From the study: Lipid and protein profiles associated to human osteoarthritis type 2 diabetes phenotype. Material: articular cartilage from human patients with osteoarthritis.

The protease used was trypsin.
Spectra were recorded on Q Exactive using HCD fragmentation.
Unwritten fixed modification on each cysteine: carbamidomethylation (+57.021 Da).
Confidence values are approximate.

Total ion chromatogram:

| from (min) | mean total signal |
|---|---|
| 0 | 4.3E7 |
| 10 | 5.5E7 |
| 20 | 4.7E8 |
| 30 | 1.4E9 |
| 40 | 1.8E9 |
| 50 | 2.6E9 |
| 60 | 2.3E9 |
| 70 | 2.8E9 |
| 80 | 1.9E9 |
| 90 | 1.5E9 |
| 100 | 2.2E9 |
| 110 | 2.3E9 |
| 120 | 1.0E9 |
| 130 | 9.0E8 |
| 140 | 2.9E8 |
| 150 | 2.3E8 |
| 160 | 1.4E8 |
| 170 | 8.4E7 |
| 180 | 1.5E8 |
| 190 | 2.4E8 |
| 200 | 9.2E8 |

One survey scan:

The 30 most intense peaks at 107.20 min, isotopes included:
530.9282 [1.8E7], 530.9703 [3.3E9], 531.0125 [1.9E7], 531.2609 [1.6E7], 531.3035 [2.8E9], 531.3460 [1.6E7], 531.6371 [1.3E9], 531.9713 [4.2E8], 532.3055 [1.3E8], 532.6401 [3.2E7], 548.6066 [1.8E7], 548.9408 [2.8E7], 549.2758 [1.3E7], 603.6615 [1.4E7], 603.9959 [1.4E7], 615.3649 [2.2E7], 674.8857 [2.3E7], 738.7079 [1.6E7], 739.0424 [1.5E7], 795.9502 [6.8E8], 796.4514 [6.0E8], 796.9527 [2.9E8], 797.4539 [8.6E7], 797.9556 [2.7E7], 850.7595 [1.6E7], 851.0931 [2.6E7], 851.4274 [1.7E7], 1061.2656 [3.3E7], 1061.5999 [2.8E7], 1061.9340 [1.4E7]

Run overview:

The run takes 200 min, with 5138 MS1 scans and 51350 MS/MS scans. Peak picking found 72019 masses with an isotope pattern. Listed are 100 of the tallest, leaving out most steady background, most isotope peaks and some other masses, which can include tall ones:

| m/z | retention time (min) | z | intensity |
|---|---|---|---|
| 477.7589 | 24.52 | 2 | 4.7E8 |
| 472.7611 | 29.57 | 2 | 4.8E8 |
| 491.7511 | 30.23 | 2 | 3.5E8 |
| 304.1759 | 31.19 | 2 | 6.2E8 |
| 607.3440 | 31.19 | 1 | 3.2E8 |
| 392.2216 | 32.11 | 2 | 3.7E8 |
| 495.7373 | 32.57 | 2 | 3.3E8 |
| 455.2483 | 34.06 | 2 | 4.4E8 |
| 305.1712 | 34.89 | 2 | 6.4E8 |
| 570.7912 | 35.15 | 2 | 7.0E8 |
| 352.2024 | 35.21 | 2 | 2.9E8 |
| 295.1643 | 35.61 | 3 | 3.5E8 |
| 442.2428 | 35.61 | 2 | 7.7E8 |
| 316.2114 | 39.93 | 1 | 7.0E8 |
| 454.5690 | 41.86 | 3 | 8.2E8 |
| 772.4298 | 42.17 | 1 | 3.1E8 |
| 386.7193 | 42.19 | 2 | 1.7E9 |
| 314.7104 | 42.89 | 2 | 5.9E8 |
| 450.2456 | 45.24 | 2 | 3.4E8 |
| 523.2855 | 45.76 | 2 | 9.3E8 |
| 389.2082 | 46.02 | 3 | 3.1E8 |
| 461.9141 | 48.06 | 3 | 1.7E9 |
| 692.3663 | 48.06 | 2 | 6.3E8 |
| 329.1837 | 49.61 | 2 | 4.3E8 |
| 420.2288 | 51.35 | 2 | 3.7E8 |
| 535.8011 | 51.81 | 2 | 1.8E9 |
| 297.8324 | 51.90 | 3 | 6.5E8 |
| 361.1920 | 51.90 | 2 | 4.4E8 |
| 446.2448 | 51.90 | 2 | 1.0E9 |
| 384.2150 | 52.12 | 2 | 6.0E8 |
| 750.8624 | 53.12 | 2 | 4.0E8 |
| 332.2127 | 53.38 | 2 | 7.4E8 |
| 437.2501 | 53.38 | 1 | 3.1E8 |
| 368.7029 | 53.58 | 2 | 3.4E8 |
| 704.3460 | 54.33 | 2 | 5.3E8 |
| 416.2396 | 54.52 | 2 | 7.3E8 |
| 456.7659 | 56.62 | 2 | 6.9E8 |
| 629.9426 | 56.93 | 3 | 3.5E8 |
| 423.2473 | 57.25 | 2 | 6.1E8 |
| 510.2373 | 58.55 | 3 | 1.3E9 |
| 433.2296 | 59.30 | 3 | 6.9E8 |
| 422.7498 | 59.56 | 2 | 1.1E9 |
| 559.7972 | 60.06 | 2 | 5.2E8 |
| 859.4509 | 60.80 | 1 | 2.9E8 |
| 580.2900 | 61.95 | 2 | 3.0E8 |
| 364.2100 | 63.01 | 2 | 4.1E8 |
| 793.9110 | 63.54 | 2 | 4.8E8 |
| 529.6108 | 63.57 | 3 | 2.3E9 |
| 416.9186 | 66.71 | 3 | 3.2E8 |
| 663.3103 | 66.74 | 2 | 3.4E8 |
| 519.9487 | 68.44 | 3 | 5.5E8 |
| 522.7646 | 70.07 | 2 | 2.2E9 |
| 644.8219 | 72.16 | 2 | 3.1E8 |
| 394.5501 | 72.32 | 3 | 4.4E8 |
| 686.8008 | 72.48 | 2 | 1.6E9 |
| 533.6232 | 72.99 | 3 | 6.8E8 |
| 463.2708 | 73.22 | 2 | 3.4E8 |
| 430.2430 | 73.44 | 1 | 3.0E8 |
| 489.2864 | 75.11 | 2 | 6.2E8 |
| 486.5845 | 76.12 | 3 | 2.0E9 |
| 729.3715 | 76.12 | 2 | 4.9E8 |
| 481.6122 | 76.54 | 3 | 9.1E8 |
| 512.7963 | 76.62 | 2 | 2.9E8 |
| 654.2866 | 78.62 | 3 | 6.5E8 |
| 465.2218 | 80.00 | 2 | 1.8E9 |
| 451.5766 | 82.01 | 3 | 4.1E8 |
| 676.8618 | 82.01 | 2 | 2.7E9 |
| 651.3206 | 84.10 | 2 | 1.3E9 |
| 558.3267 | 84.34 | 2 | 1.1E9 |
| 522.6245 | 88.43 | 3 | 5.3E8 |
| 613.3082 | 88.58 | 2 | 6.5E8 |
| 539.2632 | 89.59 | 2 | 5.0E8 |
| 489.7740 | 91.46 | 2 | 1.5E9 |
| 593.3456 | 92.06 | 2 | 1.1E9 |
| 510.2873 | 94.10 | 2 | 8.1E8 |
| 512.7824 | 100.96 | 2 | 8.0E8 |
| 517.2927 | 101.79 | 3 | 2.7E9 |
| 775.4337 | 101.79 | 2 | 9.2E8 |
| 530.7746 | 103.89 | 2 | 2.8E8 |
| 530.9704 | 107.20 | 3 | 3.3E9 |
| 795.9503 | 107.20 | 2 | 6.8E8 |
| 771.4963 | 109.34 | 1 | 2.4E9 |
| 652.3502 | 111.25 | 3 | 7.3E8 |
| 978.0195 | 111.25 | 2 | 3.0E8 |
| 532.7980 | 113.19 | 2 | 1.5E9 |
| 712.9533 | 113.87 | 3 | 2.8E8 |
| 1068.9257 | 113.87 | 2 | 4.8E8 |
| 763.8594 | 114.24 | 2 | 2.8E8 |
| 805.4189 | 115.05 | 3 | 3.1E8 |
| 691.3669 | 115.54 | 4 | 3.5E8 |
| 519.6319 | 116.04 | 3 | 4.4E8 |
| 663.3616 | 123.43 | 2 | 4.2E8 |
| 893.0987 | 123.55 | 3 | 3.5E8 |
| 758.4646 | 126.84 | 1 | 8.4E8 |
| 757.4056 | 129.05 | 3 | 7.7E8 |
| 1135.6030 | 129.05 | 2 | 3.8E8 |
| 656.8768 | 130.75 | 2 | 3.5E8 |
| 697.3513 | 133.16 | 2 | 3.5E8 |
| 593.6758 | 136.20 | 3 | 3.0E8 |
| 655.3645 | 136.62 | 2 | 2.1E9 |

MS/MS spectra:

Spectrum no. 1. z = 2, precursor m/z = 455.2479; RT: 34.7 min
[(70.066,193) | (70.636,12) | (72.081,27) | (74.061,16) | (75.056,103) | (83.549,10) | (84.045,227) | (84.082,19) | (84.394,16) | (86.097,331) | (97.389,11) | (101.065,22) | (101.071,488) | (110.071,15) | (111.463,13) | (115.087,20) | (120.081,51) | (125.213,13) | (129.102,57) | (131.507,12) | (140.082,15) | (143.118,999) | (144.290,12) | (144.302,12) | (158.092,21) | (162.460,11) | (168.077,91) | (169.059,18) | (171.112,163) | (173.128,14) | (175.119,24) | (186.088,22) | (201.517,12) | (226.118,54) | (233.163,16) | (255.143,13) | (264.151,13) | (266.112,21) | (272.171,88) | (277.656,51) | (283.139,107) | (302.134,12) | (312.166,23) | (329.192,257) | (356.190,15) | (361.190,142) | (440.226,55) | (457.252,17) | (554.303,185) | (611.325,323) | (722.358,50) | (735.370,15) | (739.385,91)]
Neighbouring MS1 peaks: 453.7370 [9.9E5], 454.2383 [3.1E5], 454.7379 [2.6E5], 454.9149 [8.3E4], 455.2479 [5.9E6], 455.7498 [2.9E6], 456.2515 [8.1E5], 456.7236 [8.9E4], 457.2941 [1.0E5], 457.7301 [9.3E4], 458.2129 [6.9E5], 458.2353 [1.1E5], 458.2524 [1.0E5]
Matches: {"GIQGPQGPR": "99%"}
Protein: Collagen alpha-1(II) chain (COL2A1, P02458)
Marked peaks: 143.118: a2, 101.071: immonium Q, 86.097: immonium L/I, 611.325: y6, 329.192: y3, 84.045: immonium Q-NH3, 70.066: immonium P, 554.303: y5, 171.112: b2, 283.139: internal QGP, 739.385: y7, 272.171: y2, 440.226: y4-NH3, 226.118: internal PQ, 277.656: y5^2, 722.358: y7-NH3, 175.119: y1, 312.166: y3-NH3, 186.088: internal QG, 158.092: y1-NH3, 457.252: y4, 735.370: b8, 356.190: b4, 255.143: y2-NH3

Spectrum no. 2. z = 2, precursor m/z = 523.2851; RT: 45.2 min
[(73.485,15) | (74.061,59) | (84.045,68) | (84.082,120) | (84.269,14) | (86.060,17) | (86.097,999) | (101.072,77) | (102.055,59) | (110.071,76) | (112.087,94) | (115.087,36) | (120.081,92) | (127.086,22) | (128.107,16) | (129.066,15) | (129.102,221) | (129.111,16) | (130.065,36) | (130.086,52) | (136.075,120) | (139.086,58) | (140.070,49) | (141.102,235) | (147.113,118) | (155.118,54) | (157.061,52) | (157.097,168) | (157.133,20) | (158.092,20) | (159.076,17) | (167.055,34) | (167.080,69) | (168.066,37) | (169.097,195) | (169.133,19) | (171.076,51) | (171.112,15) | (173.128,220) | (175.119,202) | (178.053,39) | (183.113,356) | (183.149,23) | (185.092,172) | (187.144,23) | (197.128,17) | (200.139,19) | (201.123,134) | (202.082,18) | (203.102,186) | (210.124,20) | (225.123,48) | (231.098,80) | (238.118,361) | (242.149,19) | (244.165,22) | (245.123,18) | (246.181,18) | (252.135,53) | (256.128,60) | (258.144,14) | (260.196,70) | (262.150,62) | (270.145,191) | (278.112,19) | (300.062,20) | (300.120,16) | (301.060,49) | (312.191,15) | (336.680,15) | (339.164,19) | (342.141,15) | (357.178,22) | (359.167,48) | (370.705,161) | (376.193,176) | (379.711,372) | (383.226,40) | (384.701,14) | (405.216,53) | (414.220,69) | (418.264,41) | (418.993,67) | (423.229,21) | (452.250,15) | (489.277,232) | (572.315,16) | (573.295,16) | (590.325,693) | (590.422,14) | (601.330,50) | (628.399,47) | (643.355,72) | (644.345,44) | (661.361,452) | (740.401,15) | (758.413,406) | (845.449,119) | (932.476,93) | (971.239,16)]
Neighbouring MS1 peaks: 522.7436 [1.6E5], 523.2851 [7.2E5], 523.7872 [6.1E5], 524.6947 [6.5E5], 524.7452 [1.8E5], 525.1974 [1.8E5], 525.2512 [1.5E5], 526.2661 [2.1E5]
Matches: {"LSSPATLNSR": "99%"}
Protein: Trypsin (P00761, Sus scrofa), a common contaminant
Marked peaks: 86.097: immonium L/I, 590.325: y5, 661.361: y6, 758.413: y7, 379.711: y7^2, 238.118: internal SPA-H2O, 183.113: b2-H2O, 141.102: internal PA-CO, 489.277: y4, 173.128: a2, 175.119: y1, 169.097: internal PA, 270.145: b3-H2O, 376.193: y3, 185.092: internal SP, 157.097: internal SP-CO, 370.705: y7-H2O^2, 201.123: b2, 845.449: y8, 112.087: immonium R-NH3, 932.476: y9, 643.355: y6-H2O, 167.080: internal SP-H2O, 414.220: y8-H2O^2, 262.150: y2, 256.128: internal SPA, 74.061: immonium T, 359.167: y3-NH3, 383.226: internal PATL, 357.178: internal SPAT, 423.229: y8^2, 158.092: y1-NH3, 202.082: internal NS, 245.123: y2-NH3, 572.315: y5-H2O, 573.295: y5-NH3, 740.401: y7-H2O

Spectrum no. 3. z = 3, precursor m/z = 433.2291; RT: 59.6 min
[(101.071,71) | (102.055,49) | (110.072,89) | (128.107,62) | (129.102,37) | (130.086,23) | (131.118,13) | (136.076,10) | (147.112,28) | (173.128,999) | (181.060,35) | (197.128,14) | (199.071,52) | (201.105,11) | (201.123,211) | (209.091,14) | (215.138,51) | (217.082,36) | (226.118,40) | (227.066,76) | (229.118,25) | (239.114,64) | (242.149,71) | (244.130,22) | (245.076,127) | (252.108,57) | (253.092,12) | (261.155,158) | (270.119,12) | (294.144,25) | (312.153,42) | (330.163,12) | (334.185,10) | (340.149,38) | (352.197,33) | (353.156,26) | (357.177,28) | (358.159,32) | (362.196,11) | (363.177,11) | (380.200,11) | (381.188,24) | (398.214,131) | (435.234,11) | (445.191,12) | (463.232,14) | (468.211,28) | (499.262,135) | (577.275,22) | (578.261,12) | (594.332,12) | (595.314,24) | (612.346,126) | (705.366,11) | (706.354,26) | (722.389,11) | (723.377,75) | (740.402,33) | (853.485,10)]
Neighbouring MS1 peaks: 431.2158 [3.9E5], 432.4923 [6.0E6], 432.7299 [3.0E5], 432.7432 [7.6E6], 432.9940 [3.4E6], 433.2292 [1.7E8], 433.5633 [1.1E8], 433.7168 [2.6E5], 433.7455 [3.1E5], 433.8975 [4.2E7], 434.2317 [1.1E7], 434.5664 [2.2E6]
Matches: {"SLEDLQLTHNK": "99%"}
Protein: Lumican (LUM, P51884)
Marked peaks: 173.128: a2, 201.123: b2, 261.155: y2, 499.262: y4, 398.214: y3, 245.076: internal ED, 612.346: y5, 110.072: immonium H, 227.066: internal ED-H2O, 723.377: y6-NH3, 101.071: immonium Q, 242.149: internal LQ, 239.114: internal TH, 252.108: internal HN, 215.138: internal LT, 102.055: immonium E, 312.153: b3-H2O, 340.149: internal LED-H2O, 129.102: y1-H2O, 217.082: internal ED-CO, 740.402: y6, 352.197: internal LTH, 358.159: internal LED, 147.112: y1, 357.177: internal DLQ, 353.156: internal THN, 229.118: internal DL, 381.188: y3-NH3, 595.314: y5-NH3, 130.086: y1-NH3, 244.130: y2-NH3, 197.128: internal LT-H2O, 445.191: b4, 330.163: b3, 594.332: y5-H2O, 722.389: y6-H2O, 380.200: y3-H2O, 362.196: y6-NH3^2, 334.185: internal LTH-H2O, 853.485: y7

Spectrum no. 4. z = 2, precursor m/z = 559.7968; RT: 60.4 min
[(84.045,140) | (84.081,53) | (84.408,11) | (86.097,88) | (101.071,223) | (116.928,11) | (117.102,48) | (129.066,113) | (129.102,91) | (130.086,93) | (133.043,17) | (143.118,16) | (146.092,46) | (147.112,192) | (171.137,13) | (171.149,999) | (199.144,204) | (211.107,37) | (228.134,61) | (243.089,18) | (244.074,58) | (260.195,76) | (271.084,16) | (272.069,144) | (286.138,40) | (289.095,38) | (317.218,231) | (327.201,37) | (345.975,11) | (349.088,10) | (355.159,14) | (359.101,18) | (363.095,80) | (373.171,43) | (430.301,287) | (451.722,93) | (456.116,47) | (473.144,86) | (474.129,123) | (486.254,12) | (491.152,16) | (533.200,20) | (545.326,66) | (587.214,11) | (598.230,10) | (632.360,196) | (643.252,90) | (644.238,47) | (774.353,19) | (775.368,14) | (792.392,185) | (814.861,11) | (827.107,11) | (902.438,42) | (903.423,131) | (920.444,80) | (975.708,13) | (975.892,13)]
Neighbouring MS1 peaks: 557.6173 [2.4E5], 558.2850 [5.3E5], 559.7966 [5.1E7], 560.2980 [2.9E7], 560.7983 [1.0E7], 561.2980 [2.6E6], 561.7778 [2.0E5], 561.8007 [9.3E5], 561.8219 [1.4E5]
Matches: {"VVQCSDLGLK": "99%"}
Protein: Biglycan (BGN, P21810)
Marked peaks: 171.149: a2, 430.301: y4, 317.218: y3, 101.071: immonium Q, 199.144: b2, 632.360: y6, 147.112: y1, 792.392: y7, 84.045: immonium Q-NH3, 903.423: y8-NH3, 130.086: y1-NH3, 451.722: y8-H2O^2, 129.102: y1-H2O, 86.097: immonium L/I, 363.095: internal CSD, 920.444: y8, 260.195: y2, 545.326: y5, 228.134: internal VQ, 84.081: immonium K-NH3, 373.171: internal SDLG, 902.438: y8-H2O, 286.138: internal DLG, 289.095: internal QC, 327.201: b3, 133.043: immonium C(cam), 491.152: internal QCSD, 775.368: y7-NH3

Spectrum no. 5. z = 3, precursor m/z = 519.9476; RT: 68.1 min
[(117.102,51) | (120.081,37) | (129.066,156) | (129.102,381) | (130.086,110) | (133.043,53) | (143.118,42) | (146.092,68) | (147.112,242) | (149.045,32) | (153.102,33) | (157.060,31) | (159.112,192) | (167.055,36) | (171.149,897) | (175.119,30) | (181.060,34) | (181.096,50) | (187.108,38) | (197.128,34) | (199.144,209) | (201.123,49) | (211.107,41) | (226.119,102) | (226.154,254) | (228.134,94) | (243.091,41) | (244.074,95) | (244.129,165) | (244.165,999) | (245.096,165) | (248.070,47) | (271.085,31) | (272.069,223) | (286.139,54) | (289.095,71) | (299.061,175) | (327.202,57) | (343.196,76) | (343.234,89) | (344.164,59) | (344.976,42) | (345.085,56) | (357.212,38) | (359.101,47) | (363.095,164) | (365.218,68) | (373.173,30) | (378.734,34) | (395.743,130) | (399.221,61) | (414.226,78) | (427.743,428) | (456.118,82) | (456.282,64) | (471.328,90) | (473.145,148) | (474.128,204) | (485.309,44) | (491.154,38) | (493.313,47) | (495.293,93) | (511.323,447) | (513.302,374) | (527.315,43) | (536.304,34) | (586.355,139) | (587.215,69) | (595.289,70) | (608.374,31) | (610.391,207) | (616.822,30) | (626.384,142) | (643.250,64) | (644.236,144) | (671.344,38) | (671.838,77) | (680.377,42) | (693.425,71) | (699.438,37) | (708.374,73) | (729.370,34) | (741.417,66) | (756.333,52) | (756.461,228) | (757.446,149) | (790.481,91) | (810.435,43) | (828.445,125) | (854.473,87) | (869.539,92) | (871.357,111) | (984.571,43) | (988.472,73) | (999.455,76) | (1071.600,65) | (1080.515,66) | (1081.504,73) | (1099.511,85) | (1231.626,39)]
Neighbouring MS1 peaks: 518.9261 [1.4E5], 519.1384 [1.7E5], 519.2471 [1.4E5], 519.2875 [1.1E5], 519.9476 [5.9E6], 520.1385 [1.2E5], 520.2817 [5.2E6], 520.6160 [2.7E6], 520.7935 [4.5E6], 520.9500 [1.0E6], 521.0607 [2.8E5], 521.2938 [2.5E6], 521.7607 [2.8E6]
Matches: {"VVQCSDLGLDKVPK": "99%"}
Protein: Decorin (DCN, P07585)
Marked peaks: 244.165: y2, 171.149: a2, 129.102: y1-H2O, 226.154: y2-H2O, 147.112: y1, 756.461: y7, 199.144: b2, 363.095: internal CSD, 586.355: y5, 130.086: y1-NH3, 869.539: y8, 471.328: y4, 343.234: y3, 671.838: y12-NH3^2, 343.196: internal DKV, 1071.600: y10, 456.282: internal LDKV, 399.221: internal DLGL, 327.202: b3, 345.085: internal CSD-H2O, 286.139: internal DLG, 133.043: immonium C(cam), 984.571: y9, 1231.626: y11, 357.212: internal LDK, 671.344: y12-H2O^2, 491.154: internal QCSD, 699.438: y6, 378.734: y7^2, 536.304: y10^2, 373.173: internal SDLG

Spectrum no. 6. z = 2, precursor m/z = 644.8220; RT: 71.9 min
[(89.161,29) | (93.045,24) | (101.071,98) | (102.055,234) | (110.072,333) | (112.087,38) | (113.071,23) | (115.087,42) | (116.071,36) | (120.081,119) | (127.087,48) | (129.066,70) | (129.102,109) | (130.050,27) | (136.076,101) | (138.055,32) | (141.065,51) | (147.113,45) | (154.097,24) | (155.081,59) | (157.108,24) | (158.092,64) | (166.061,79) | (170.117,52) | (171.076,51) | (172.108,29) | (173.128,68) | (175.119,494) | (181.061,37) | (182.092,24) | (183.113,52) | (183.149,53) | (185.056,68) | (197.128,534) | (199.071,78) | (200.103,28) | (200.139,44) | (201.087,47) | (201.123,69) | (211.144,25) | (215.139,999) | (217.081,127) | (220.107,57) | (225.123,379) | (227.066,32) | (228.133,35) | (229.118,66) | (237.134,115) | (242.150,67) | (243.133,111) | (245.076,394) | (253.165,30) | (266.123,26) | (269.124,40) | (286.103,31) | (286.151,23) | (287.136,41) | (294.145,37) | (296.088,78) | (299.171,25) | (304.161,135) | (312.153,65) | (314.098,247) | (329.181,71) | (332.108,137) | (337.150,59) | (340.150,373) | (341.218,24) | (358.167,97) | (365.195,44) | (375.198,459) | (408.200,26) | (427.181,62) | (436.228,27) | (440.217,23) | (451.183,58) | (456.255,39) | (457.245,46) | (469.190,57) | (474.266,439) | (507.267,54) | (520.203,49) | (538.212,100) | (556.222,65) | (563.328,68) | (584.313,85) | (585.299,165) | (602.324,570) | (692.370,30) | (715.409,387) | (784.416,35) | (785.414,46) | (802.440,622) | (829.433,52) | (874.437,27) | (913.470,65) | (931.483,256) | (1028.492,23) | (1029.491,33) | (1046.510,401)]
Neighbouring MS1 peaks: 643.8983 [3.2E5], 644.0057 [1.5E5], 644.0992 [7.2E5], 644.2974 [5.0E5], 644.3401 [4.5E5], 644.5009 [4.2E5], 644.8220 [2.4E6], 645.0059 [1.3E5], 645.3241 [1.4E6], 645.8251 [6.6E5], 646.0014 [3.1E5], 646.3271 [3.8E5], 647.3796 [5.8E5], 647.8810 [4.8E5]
Matches: {"ELDESLQVAER": "99%"}
Protein: Clusterin (CLU, P10909)
Marked peaks: 215.139: a2, 802.440: y7, 602.324: y5, 175.119: y1, 375.198: y3, 474.266: y4, 1046.510: y9, 245.076: internal DE, 715.409: y6, 225.123: b2-H2O, 340.150: b3-H2O, 931.483: y8, 314.098: internal DES-H2O, 102.055: a1, 585.299: y5-NH3, 332.108: internal DES, 304.161: y2, 217.081: internal ES, 243.133: b2, 101.071: immonium Q, 584.313: y5-H2O, 199.071: internal ES-H2O, 329.181: internal SLQ, 201.123: internal SL, 173.128: internal SL-CO, 242.150: internal LQ, 229.118: internal LD, 913.470: y8-H2O, 556.222: b5-H2O, 158.092: y1-NH3, 469.190: b4-H2O, 183.113: internal SL-H2O, 201.087: internal AE, 785.414: y7-NH3, 457.245: y4-NH3, 200.139: internal QV-CO, 287.136: y2-NH3, 456.255: y4-H2O, 112.087: immonium R-NH3, 228.133: internal QV, 1029.491: y9-NH3, 227.066: internal DE-H2O, 299.171: internal QVA, 341.218: internal LQV, 157.108: y1-H2O, 1028.492: y9-H2O, 286.151: y2-H2O

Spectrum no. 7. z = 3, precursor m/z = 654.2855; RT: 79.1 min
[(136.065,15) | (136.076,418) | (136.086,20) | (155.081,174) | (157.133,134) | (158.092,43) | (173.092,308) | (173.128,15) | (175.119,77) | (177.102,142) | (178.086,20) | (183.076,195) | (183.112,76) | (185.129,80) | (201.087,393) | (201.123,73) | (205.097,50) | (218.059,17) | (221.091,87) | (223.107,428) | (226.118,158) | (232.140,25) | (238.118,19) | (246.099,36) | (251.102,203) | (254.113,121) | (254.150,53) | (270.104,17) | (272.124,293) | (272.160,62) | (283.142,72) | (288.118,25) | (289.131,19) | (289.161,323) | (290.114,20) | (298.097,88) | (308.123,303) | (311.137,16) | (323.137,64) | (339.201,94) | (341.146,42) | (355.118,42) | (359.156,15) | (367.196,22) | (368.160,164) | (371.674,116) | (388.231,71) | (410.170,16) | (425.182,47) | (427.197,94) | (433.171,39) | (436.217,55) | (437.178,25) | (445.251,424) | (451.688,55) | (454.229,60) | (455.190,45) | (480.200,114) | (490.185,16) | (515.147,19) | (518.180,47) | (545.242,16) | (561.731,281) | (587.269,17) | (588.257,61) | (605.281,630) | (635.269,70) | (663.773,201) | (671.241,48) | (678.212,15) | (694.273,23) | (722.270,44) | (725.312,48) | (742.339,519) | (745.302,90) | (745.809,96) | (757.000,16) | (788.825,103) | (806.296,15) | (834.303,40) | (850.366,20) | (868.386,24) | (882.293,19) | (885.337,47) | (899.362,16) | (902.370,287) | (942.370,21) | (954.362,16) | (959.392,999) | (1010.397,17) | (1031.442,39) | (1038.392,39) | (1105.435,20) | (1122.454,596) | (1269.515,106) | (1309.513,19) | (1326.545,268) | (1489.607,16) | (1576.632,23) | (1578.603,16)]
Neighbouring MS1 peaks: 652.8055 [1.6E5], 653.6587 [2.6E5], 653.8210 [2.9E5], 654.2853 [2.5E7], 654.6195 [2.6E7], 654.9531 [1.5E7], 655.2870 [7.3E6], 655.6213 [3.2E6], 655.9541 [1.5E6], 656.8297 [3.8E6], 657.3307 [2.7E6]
Matches: {"EAALSYGFYGCHCGVGGR": "99%"}
Protein: Phospholipase A2, membrane associated (PLA2G2A, P14555)
Marked peaks: 959.392: y9, 605.281: y6, 1122.454: y10, 742.339: y7, 223.107: internal SY-CO, 445.251: y5, 136.076: immonium Y, 201.087: b2, 289.161: y3, 173.092: a2, 308.123: internal SYG, 272.124: b3, 902.370: y8, 561.731: y10^2, 1326.545: y12, 251.102: internal SY, 663.773: y12^2, 183.076: b2-H2O, 368.160: internal YGF, 177.102: internal GF-CO, 157.133: internal AL-CO, 254.113: b3-H2O, 371.674: y7^2, 480.200: y9^2, 1269.515: y11, 788.825: y14^2, 745.809: y13^2 isotope, 745.302: y13^2, 298.097: internal CH, 221.091: internal YG, 185.129: internal AL, 175.119: y1, 183.112: internal LS-H2O, 201.123: internal LS, 283.142: internal FY-CO, 388.231: y4, 635.269: y11^2, 272.160: internal ALS, 588.257: y6-NH3, 454.229: b5-H2O, 451.688: y8^2, 254.150: internal ALS-H2O, 205.097: internal GF, 725.312: y7-NH3, 518.180: internal YGCH, 885.337: y8-NH3, 425.182: internal GFYG, 455.190: internal SYGF, 158.092: y1-NH3, 355.118: internal GCH, 232.140: y2, 1576.632: y14, 367.196: b4-H2O, 942.370: y9-NH3, 1105.435: y10-NH3, 290.114: internal SYG-H2O, 515.147: internal GCHC, 1309.513: y12-NH3, 218.059: internal GC, 270.104: internal CH-CO, 311.137: internal FY, 1489.607: y13, 173.128: internal LS-CO

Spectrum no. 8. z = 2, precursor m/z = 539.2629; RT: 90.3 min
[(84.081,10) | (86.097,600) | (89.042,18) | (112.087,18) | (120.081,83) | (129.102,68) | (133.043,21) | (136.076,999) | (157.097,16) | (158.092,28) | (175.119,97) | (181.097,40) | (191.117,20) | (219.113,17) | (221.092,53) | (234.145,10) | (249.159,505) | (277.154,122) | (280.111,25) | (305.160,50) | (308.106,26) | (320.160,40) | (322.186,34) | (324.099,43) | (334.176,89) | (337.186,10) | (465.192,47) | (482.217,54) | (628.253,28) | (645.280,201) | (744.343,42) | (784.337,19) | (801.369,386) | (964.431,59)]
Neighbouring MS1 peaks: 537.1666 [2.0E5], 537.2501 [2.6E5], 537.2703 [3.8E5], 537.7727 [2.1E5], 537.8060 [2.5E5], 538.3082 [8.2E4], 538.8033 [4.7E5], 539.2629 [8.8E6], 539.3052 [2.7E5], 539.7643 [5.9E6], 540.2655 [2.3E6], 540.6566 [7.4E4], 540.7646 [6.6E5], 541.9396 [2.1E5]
Matches: {"LYGVYCFR": "99%"}
Protein: Hyaluronan and proteoglycan link protein 1 (HAPLN1, P10915)
Marked peaks: 136.076: immonium Y, 86.097: immonium L/I, 249.159: a2, 801.369: y6, 645.280: y4, 277.154: b2, 175.119: y1, 334.176: b3, 120.081: immonium F, 129.102: internal GV-CO, 964.431: y7, 482.217: y3, 221.092: internal YG, 305.160: y2-NH3, 465.192: y3-NH3, 324.099: internal YC, 744.343: y5, 320.160: internal YGV, 322.186: y2, 628.253: y4-NH3, 158.092: y1-NH3, 308.106: internal CF, 280.111: internal CF-CO, 133.043: immonium C(cam), 784.337: y6-NH3, 112.087: immonium R-NH3, 157.097: internal GV

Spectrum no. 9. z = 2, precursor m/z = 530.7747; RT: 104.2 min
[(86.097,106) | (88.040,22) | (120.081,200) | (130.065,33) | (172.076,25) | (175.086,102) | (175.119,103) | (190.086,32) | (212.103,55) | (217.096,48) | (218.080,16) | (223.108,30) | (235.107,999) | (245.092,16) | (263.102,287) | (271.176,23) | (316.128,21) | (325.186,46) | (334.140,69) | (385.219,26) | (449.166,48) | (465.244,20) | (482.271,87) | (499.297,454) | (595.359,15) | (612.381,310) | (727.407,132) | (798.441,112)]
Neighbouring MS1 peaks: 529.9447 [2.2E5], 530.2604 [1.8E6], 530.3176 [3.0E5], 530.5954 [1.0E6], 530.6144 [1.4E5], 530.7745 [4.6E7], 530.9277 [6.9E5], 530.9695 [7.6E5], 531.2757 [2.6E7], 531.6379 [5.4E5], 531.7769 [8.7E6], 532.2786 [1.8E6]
Matches: {"DFADIPNLR": "99%"}
Protein: Mimecan (OGN, P20774)
Marked peaks: 235.107: a2, 499.297: y4, 612.381: y5, 263.102: b2, 120.081: immonium F, 727.407: y6, 798.441: y7, 86.097: immonium L/I, 175.119: y1, 482.271: y4-NH3, 334.140: b3, 212.103: internal PN, 449.166: b4, 325.186: internal IPN, 385.219: y3-NH3, 271.176: y2-NH3, 88.040: a1, 316.128: b3-H2O, 245.092: b2-H2O, 595.359: y5-NH3

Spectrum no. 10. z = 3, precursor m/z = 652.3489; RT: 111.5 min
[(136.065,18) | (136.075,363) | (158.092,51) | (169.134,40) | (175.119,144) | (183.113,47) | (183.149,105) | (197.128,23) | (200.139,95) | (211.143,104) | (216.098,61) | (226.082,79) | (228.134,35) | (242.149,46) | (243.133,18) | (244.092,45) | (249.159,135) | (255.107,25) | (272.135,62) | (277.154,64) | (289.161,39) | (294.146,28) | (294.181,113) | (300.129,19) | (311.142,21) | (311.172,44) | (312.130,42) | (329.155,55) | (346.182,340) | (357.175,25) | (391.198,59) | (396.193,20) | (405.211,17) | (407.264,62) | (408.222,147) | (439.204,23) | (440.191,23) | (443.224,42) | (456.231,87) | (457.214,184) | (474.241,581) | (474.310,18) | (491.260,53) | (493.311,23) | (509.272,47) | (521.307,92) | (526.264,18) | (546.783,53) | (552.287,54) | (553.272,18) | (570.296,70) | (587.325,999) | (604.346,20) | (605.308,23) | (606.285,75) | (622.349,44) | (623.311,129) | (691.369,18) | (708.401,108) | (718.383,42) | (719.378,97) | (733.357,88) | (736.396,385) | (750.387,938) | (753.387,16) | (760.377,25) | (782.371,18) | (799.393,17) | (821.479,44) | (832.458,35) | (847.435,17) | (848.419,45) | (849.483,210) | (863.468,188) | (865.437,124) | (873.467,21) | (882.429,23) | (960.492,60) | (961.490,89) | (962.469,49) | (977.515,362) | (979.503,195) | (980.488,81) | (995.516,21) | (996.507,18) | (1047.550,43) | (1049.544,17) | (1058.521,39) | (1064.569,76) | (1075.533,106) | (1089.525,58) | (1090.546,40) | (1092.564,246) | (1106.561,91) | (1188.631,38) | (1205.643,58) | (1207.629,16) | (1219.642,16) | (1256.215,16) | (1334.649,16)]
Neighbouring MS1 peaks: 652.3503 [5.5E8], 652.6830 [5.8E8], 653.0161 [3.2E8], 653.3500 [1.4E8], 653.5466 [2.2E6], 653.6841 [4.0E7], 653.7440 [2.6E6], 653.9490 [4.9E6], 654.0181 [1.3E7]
Matches: {"IPPVNTNLENLYLQGNR": "99%"}
Protein: Fibromodulin (FMOD, Q06828)
Marked peaks: 587.325: y5, 750.387: y6, 474.241: y4, 736.396: b7, 136.075: immonium Y, 977.515: y8, 346.182: y3, 1092.564: b10, 849.483: b8, 863.468: y7, 457.214: y4-NH3, 408.222: internal PPVN, 175.119: y1, 249.159: internal LY-CO, 623.311: internal PPVNTN, 294.181: internal PPV, 708.401: a7, 1075.533: b10-NH3, 183.149: a2, 211.143: b2, 200.139: internal NL-CO, 521.307: b5, 1106.561: y9, 961.490: b9-NH3, 733.357: y6-NH3, 456.231: y4-H2O, 226.082: internal EN-H2O, 1064.569: a10, 570.296: y5-NH3, 277.154: internal LY, 272.135: y2-NH3, 407.264: b4, 216.098: internal NT, 960.492: y8-NH3, 391.198: internal NLY, 1205.643: b11, 1089.525: y9-NH3, 329.155: y3-NH3, 158.092: y1-NH3, 509.272: internal PPVNT, 242.149: internal LQ, 244.092: internal EN, 622.349: b6, 311.172: internal PVN, 443.224: internal NTNL, 718.383: b7-H2O, 169.134: internal PV-CO, 289.161: y2, 1188.631: b11-NH3, 832.458: b8-NH3, 228.134: internal NL, 357.175: internal NLE, 197.128: internal PV, 493.311: a5, 604.346: b6-H2O, 300.129: internal QGN, 526.264: internal PVNTN, 243.133: internal LE, 405.211: internal YLQ, 1219.642: y10

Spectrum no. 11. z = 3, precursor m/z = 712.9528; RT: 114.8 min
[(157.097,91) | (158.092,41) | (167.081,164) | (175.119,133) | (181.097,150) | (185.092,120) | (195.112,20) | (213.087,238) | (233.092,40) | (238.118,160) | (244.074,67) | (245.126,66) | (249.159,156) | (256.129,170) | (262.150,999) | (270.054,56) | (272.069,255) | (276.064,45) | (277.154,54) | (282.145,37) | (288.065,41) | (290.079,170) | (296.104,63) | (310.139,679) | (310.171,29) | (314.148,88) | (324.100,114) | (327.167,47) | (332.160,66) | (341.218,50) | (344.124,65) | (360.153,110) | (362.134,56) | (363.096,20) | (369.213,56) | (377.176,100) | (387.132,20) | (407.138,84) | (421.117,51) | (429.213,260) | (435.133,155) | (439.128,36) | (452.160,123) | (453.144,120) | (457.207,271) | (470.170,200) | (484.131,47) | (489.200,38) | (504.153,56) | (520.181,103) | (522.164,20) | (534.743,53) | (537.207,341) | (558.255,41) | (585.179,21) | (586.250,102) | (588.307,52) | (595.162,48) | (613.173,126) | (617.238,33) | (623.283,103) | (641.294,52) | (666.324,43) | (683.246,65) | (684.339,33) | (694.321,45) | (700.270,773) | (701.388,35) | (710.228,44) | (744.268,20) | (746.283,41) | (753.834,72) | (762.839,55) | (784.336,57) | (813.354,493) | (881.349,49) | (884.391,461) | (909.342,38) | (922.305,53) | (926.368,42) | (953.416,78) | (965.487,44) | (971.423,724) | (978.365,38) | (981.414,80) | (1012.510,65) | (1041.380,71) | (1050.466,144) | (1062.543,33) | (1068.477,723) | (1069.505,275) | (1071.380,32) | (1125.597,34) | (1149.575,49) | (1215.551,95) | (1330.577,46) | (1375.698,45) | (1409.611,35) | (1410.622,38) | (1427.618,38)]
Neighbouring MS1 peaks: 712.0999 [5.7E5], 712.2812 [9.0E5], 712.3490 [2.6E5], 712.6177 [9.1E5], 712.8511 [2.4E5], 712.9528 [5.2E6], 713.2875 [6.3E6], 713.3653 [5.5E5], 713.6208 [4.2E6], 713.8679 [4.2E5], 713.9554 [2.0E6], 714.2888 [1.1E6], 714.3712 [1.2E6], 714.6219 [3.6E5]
Matches: {"ECYCPPDFPSALYCDSR": "99%"}
Protein: Prolargin (PRELP, P51888)
Marked peaks: 262.150: y2, 700.270: y5, 971.423: y8, 1068.477: y9, 310.139: internal PPD, 813.354: y6, 884.391: y7, 537.207: y4, 457.207: internal PPDF, 272.069: b2-H2O, 213.087: internal PD, 470.170: internal CPPD, 290.079: b2, 256.129: internal PSA, 167.081: internal PS-H2O, 238.118: internal PSA-H2O, 249.159: internal LY-CO, 435.133: b3-H2O, 1050.466: y9-H2O, 175.119: y1, 613.173: b4, 453.144: b3, 185.092: internal PS, 324.100: internal CY, 360.153: y3-NH3, 520.181: y4-NH3, 377.176: y3, 1215.551: y10, 157.097: internal PS-CO, 314.148: internal FPS-H2O, 953.416: y8-H2O, 753.834: y13-H2O^2, 245.126: y2-NH3, 332.160: internal FPS, 683.246: y5-NH3, 296.104: internal CY-CO, 369.213: internal PSAL, 762.839: y13^2, 277.154: internal LY, 922.305: b7, 534.743: y9^2, 641.294: internal PPDFPS, 595.162: b4-H2O, 484.131: internal CYC, 1330.577: y11, 276.064: internal CD, 710.228: b5, 158.092: y1-NH3, 1427.618: y12, 1410.622: y12-H2O isotope, 439.128: internal YCD, 1409.611: y12-H2O, 585.179: a4, 195.112: internal PP, 363.096: internal CDS

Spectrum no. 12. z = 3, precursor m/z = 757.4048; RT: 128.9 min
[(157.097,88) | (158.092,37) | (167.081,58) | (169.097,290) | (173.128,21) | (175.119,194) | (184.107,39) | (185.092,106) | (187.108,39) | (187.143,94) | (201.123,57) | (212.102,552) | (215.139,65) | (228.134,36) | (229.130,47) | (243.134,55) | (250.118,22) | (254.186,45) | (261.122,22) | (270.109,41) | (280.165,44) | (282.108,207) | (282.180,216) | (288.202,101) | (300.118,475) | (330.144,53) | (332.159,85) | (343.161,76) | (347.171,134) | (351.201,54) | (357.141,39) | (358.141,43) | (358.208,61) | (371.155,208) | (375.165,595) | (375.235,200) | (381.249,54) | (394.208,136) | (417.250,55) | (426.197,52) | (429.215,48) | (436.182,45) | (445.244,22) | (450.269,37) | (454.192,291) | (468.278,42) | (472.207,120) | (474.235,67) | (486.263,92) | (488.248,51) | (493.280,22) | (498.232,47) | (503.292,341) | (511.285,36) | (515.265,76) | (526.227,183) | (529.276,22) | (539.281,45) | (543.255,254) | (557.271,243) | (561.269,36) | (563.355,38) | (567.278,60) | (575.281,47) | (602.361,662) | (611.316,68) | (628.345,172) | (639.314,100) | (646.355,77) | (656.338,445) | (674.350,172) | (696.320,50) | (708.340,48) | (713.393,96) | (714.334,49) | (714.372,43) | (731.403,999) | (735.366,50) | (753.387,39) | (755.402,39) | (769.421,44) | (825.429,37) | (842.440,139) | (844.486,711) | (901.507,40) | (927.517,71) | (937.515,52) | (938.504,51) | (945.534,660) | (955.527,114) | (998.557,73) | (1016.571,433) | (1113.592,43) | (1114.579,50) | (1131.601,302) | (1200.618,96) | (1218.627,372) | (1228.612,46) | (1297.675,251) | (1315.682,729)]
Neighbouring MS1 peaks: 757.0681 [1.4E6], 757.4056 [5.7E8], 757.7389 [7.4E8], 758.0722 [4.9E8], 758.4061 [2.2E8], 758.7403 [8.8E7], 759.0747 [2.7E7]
Matches: {"VSLPNYPAIPSDATLEVQSLR": "99%"}
Protein: Aggrecan core protein (ACAN, P16112)
Marked peaks: 731.403: y6, 1315.682: y12, 844.486: y7, 602.361: y5, 945.534: y8, 375.165: internal PNY, 212.102: internal PN, 300.118: internal PSD, 656.338: b6-H2O, 1016.571: y9, 1218.627: y11, 503.292: y4, 1131.601: y10, 169.097: b2-H2O, 543.255: internal PNYPA, 1297.675: y12-H2O, 282.180: b3-H2O, 371.155: internal PSDA, 282.108: internal PSD-H2O, 375.235: y3, 175.119: y1, 674.350: b6, 842.440: b8, 955.527: b9, 185.092: internal PS, 288.202: y2, 1200.618: y11-H2O, 713.393: y6-H2O, 187.143: internal TL-CO, 486.263: y4-NH3, 157.097: internal PS-CO, 332.159: internal YPA, 646.355: a6, 998.557: y9-H2O, 927.517: y8-H2O, 215.139: internal TL, 358.208: y3-NH3, 167.081: internal PS-H2O, 201.123: internal SL, 243.134: internal LE, 937.515: b9-H2O, 488.248: internal LPNY, 938.504: b9-NH3, 1114.579: y10-NH3, 1113.592: y10-H2O, 714.372: y6-NH3, 753.387: b7-H2O, 187.108: b2, 184.107: internal PN-CO, 158.092: y1-NH3, 228.134: internal VQ, 511.285: b5, 493.280: b5-H2O, 445.244: internal YPAI, 261.122: internal YP, 173.128: internal SL-CO

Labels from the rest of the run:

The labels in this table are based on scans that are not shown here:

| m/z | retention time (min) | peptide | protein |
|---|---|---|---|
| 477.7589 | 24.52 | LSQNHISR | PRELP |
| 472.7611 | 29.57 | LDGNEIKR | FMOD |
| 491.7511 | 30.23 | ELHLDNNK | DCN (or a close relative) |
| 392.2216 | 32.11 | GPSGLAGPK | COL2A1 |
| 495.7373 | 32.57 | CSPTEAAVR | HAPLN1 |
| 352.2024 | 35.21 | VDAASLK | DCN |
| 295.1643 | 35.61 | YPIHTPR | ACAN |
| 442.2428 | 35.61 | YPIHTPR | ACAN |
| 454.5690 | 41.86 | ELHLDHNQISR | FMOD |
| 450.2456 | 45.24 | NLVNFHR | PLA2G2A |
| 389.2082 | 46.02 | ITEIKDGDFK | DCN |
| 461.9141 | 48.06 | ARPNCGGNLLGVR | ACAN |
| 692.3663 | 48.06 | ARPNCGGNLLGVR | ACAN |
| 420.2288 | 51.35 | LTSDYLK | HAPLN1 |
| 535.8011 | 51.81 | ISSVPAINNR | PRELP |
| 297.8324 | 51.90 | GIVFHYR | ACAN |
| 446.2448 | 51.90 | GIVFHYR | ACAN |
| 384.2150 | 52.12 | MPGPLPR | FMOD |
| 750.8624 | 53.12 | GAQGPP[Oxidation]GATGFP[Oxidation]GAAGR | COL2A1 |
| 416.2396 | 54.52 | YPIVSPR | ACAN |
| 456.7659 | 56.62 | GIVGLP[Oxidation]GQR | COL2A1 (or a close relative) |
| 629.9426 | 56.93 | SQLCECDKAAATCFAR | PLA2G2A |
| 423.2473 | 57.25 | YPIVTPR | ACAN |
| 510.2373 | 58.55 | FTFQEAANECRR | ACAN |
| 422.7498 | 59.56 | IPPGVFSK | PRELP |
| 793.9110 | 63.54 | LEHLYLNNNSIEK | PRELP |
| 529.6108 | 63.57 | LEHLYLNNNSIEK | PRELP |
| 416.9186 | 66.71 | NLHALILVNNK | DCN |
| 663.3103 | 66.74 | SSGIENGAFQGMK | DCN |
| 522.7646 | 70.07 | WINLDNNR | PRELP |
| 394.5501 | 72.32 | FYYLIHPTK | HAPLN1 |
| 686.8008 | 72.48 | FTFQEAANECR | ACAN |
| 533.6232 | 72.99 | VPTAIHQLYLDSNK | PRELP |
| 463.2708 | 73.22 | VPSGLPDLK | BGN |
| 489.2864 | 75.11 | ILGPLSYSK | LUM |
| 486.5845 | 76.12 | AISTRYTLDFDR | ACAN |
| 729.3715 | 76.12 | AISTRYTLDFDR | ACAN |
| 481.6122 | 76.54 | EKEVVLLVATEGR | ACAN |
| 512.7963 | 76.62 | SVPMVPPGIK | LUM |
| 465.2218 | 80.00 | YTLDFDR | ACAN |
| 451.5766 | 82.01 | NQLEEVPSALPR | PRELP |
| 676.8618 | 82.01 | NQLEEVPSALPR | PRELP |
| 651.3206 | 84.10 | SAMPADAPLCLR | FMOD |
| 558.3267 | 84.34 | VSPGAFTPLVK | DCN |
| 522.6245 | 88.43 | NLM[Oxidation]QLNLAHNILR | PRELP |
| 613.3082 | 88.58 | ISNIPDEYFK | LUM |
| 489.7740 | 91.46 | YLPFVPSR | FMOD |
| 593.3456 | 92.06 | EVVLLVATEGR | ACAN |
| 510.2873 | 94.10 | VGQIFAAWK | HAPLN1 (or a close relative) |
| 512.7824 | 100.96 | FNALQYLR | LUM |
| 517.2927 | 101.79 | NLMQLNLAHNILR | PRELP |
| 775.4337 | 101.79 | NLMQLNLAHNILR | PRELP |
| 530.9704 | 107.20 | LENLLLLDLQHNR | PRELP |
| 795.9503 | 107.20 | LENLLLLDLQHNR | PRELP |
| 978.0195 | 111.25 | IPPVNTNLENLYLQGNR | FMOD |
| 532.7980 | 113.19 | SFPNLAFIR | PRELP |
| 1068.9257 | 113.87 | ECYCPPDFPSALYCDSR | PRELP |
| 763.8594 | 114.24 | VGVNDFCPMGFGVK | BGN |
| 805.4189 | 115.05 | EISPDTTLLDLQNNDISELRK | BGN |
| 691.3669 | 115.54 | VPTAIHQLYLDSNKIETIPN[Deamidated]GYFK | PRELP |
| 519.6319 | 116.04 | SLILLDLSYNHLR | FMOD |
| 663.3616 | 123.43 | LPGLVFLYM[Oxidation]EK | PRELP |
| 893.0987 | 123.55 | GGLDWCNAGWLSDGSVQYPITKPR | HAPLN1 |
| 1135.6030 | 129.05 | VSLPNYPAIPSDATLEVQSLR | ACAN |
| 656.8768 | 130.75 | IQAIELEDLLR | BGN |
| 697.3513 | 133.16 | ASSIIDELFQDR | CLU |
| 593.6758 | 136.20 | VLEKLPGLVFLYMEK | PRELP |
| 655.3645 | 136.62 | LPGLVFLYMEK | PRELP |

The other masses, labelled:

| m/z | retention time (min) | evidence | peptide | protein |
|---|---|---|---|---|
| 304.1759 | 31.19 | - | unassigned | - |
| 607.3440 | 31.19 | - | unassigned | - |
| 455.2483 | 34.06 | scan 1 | GIQGPQGPR | COL2A1 |
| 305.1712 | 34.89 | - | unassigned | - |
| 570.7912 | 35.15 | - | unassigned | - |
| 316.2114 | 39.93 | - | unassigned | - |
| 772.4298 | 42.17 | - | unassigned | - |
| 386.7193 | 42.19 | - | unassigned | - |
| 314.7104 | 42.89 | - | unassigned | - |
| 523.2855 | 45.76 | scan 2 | LSSPATLNSR | Trypsin (P00761) of Sus scrofa, a contaminant |
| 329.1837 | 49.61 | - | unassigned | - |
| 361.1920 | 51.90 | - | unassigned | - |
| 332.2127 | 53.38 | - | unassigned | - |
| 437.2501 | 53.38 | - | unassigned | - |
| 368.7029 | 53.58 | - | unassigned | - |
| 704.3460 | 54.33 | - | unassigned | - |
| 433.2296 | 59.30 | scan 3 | SLEDLQLTHNK | LUM |
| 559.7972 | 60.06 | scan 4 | VVQCSDLGLK | BGN |
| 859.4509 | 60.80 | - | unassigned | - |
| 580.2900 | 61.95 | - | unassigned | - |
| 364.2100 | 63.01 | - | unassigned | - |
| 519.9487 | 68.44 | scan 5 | VVQCSDLGLDKVPK | DCN |
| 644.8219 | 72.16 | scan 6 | ELDESLQVAER | CLU |
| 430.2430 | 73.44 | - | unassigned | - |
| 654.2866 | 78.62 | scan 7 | EAALSYGFYGCHCGVGGR | PLA2G2A |
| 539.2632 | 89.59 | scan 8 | LYGVYCFR | HAPLN1 |
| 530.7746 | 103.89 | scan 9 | DFADIPNLR | OGN |
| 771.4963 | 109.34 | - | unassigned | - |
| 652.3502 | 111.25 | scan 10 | IPPVNTNLENLYLQGNR | FMOD |
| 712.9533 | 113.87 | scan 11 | ECYCPPDFPSALYCDSR | PRELP |
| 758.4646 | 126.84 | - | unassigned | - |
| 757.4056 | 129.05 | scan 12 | VSLPNYPAIPSDATLEVQSLR | ACAN |

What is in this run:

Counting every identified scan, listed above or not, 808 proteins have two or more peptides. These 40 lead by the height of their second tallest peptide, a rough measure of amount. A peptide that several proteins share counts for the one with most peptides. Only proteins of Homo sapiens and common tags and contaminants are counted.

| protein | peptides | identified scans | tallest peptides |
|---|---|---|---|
| Prolargin (PRELP, P51888) | 88 | 1496 | 3.3E9 2.7E9 2.7E9 |
| Aggrecan core protein (ACAN, P16112) | 103 | 524 | 2.0E9 2.0E9 1.8E9 |
| Fibromodulin (FMOD, Q06828) | 41 | 371 | 1.5E9 1.3E9 8.2E8 |
| Trypsin (P00761, Sus scrofa), a common contaminant | 18 | 59 | 3.1E9 9.3E8 2.4E8 |
| Lumican (LUM, P51884) | 31 | 268 | 8.0E8 6.9E8 6.5E8 |
| Decorin (DCN, P07585) | 53 | 205 | 1.1E9 5.5E8 3.5E8 |
| Hyaluronan and proteoglycan link protein 1 (HAPLN1, P10915) | 62 | 337 | 8.1E8 5.0E8 4.4E8 |
| Collagen alpha-1(II) chain (COL2A1, P02458) | 80 | 259 | 6.9E8 4.4E8 4.0E8 |
| Biglycan (BGN, P21810) | 45 | 207 | 5.2E8 3.5E8 3.4E8 |
| Phospholipase A2, membrane associated (PLA2G2A, P14555) | 31 | 98 | 6.5E8 3.5E8 3.4E8 |
| Clusterin (CLU, P10909) | 45 | 197 | 3.5E8 3.1E8 2.6E8 |
| Mimecan (OGN, P20774) | 22 | 72 | 2.8E8 1.9E8 1.8E8 |
| Vimentin (VIM, P08670) | 68 | 259 | 1.8E8 1.8E8 1.7E8 |
| Glyceraldehyde-3-phosphate dehydrogenase (GAPDH, P04406) | 36 | 132 | 1.6E8 1.3E8 8.4E7 |
| Angiogenin (ANG, P03950) | 20 | 76 | 1.3E8 1.2E8 1.1E8 |
| Lactadherin (MFGE8, Q08431) | 31 | 104 | 1.2E8 1.1E8 9.5E7 |
| L-lactate dehydrogenase A chain (LDHA, P00338) | 22 | 70 | 1.2E8 9.7E7 7.8E7 |
| Lysozyme C (LYZ, P61626) | 22 | 51 | 1.7E8 9.4E7 8.4E7 |
| Alpha-enolase (ENO1, P06733) | 36 | 116 | 1.2E8 8.4E7 7.9E7 |
| Phosphoglycerate kinase 1 (PGK1, P00558) | 42 | 95 | 8.7E7 8.0E7 7.2E7 |
| Complement C1q subcomponent subunit B (C1QB, P02746) | 11 | 31 | 7.9E7 7.5E7 7.3E7 |
| Chondroadherin (CHAD, O15335) | 26 | 77 | 7.6E7 7.1E7 6.2E7 |
| Annexin A2 (ANXA2, P07355) | 36 | 109 | 7.1E7 7.0E7 5.6E7 |
| Matrix Gla protein (MGP, P08493) | 7 | 21 | 1.3E8 6.9E7 1.0E7 |
| Actin, cytoplasmic 2 (ACTG1, P63261) | 32 | 91 | 7.4E7 6.6E7 5.9E7 |
| Pyruvate kinase PKM (PKM, P14618) | 46 | 135 | 1.0E8 6.4E7 6.1E7 |
| Fibronectin (FN1, P02751) | 94 | 213 | 7.0E7 6.2E7 4.5E7 |
| Complement C1q subcomponent subunit C (C1QC, P02747) | 11 | 23 | 1.0E8 5.9E7 4.1E7 |
| Keratin, type II cytoskeletal 1 (KRT1, P04264), a common contaminant | 46 | 92 | 6.6E7 5.3E7 5.1E7 |
| Complement C3 (C3, P01024) | 17 | 48 | 7.1E7 5.3E7 4.9E7 |
| Histone H2B type 1-J (H2BC11, P06899) (or a close relative) | 13 | 49 | 1.8E8 5.2E7 2.3E7 |
| Cartilage intermediate layer protein 1 (CILP, O75339) | 61 | 132 | 9.0E7 4.6E7 3.4E7 |
| Complement C1q subcomponent subunit A (C1QA, P02745) | 7 | 15 | 4.7E7 4.6E7 3.6E7 |
| Ribonuclease pancreatic (RNASE1, P07998) | 7 | 31 | 5.6E7 4.4E7 3.4E7 |
| Extracellular superoxide dismutase [Cu-Zn] (SOD3, P08294) | 12 | 23 | 4.3E7 4.3E7 2.9E7 |
| Hemoglobin subunit beta (HBB, P68871) | 15 | 40 | 6.2E7 4.1E7 2.9E7 |
| Keratin, type I cytoskeletal 10 (KRT10, P13645), a common contaminant | 27 | 51 | 4.9E7 3.9E7 3.3E7 |
| Tumor necrosis factor ligand superfamily member 13 (TNFSF13, O75888) (or a close relative) | 6 | 13 | 3.8E7 3.6E7 6.1E6 |
| Collagen alpha-3(VI) chain (COL6A3, P12111) | 120 | 221 | 5.2E7 3.3E7 3.2E7 |
| Annexin A5 (ANXA5, P08758) | 29 | 75 | 4.7E7 3.3E7 3.1E7 |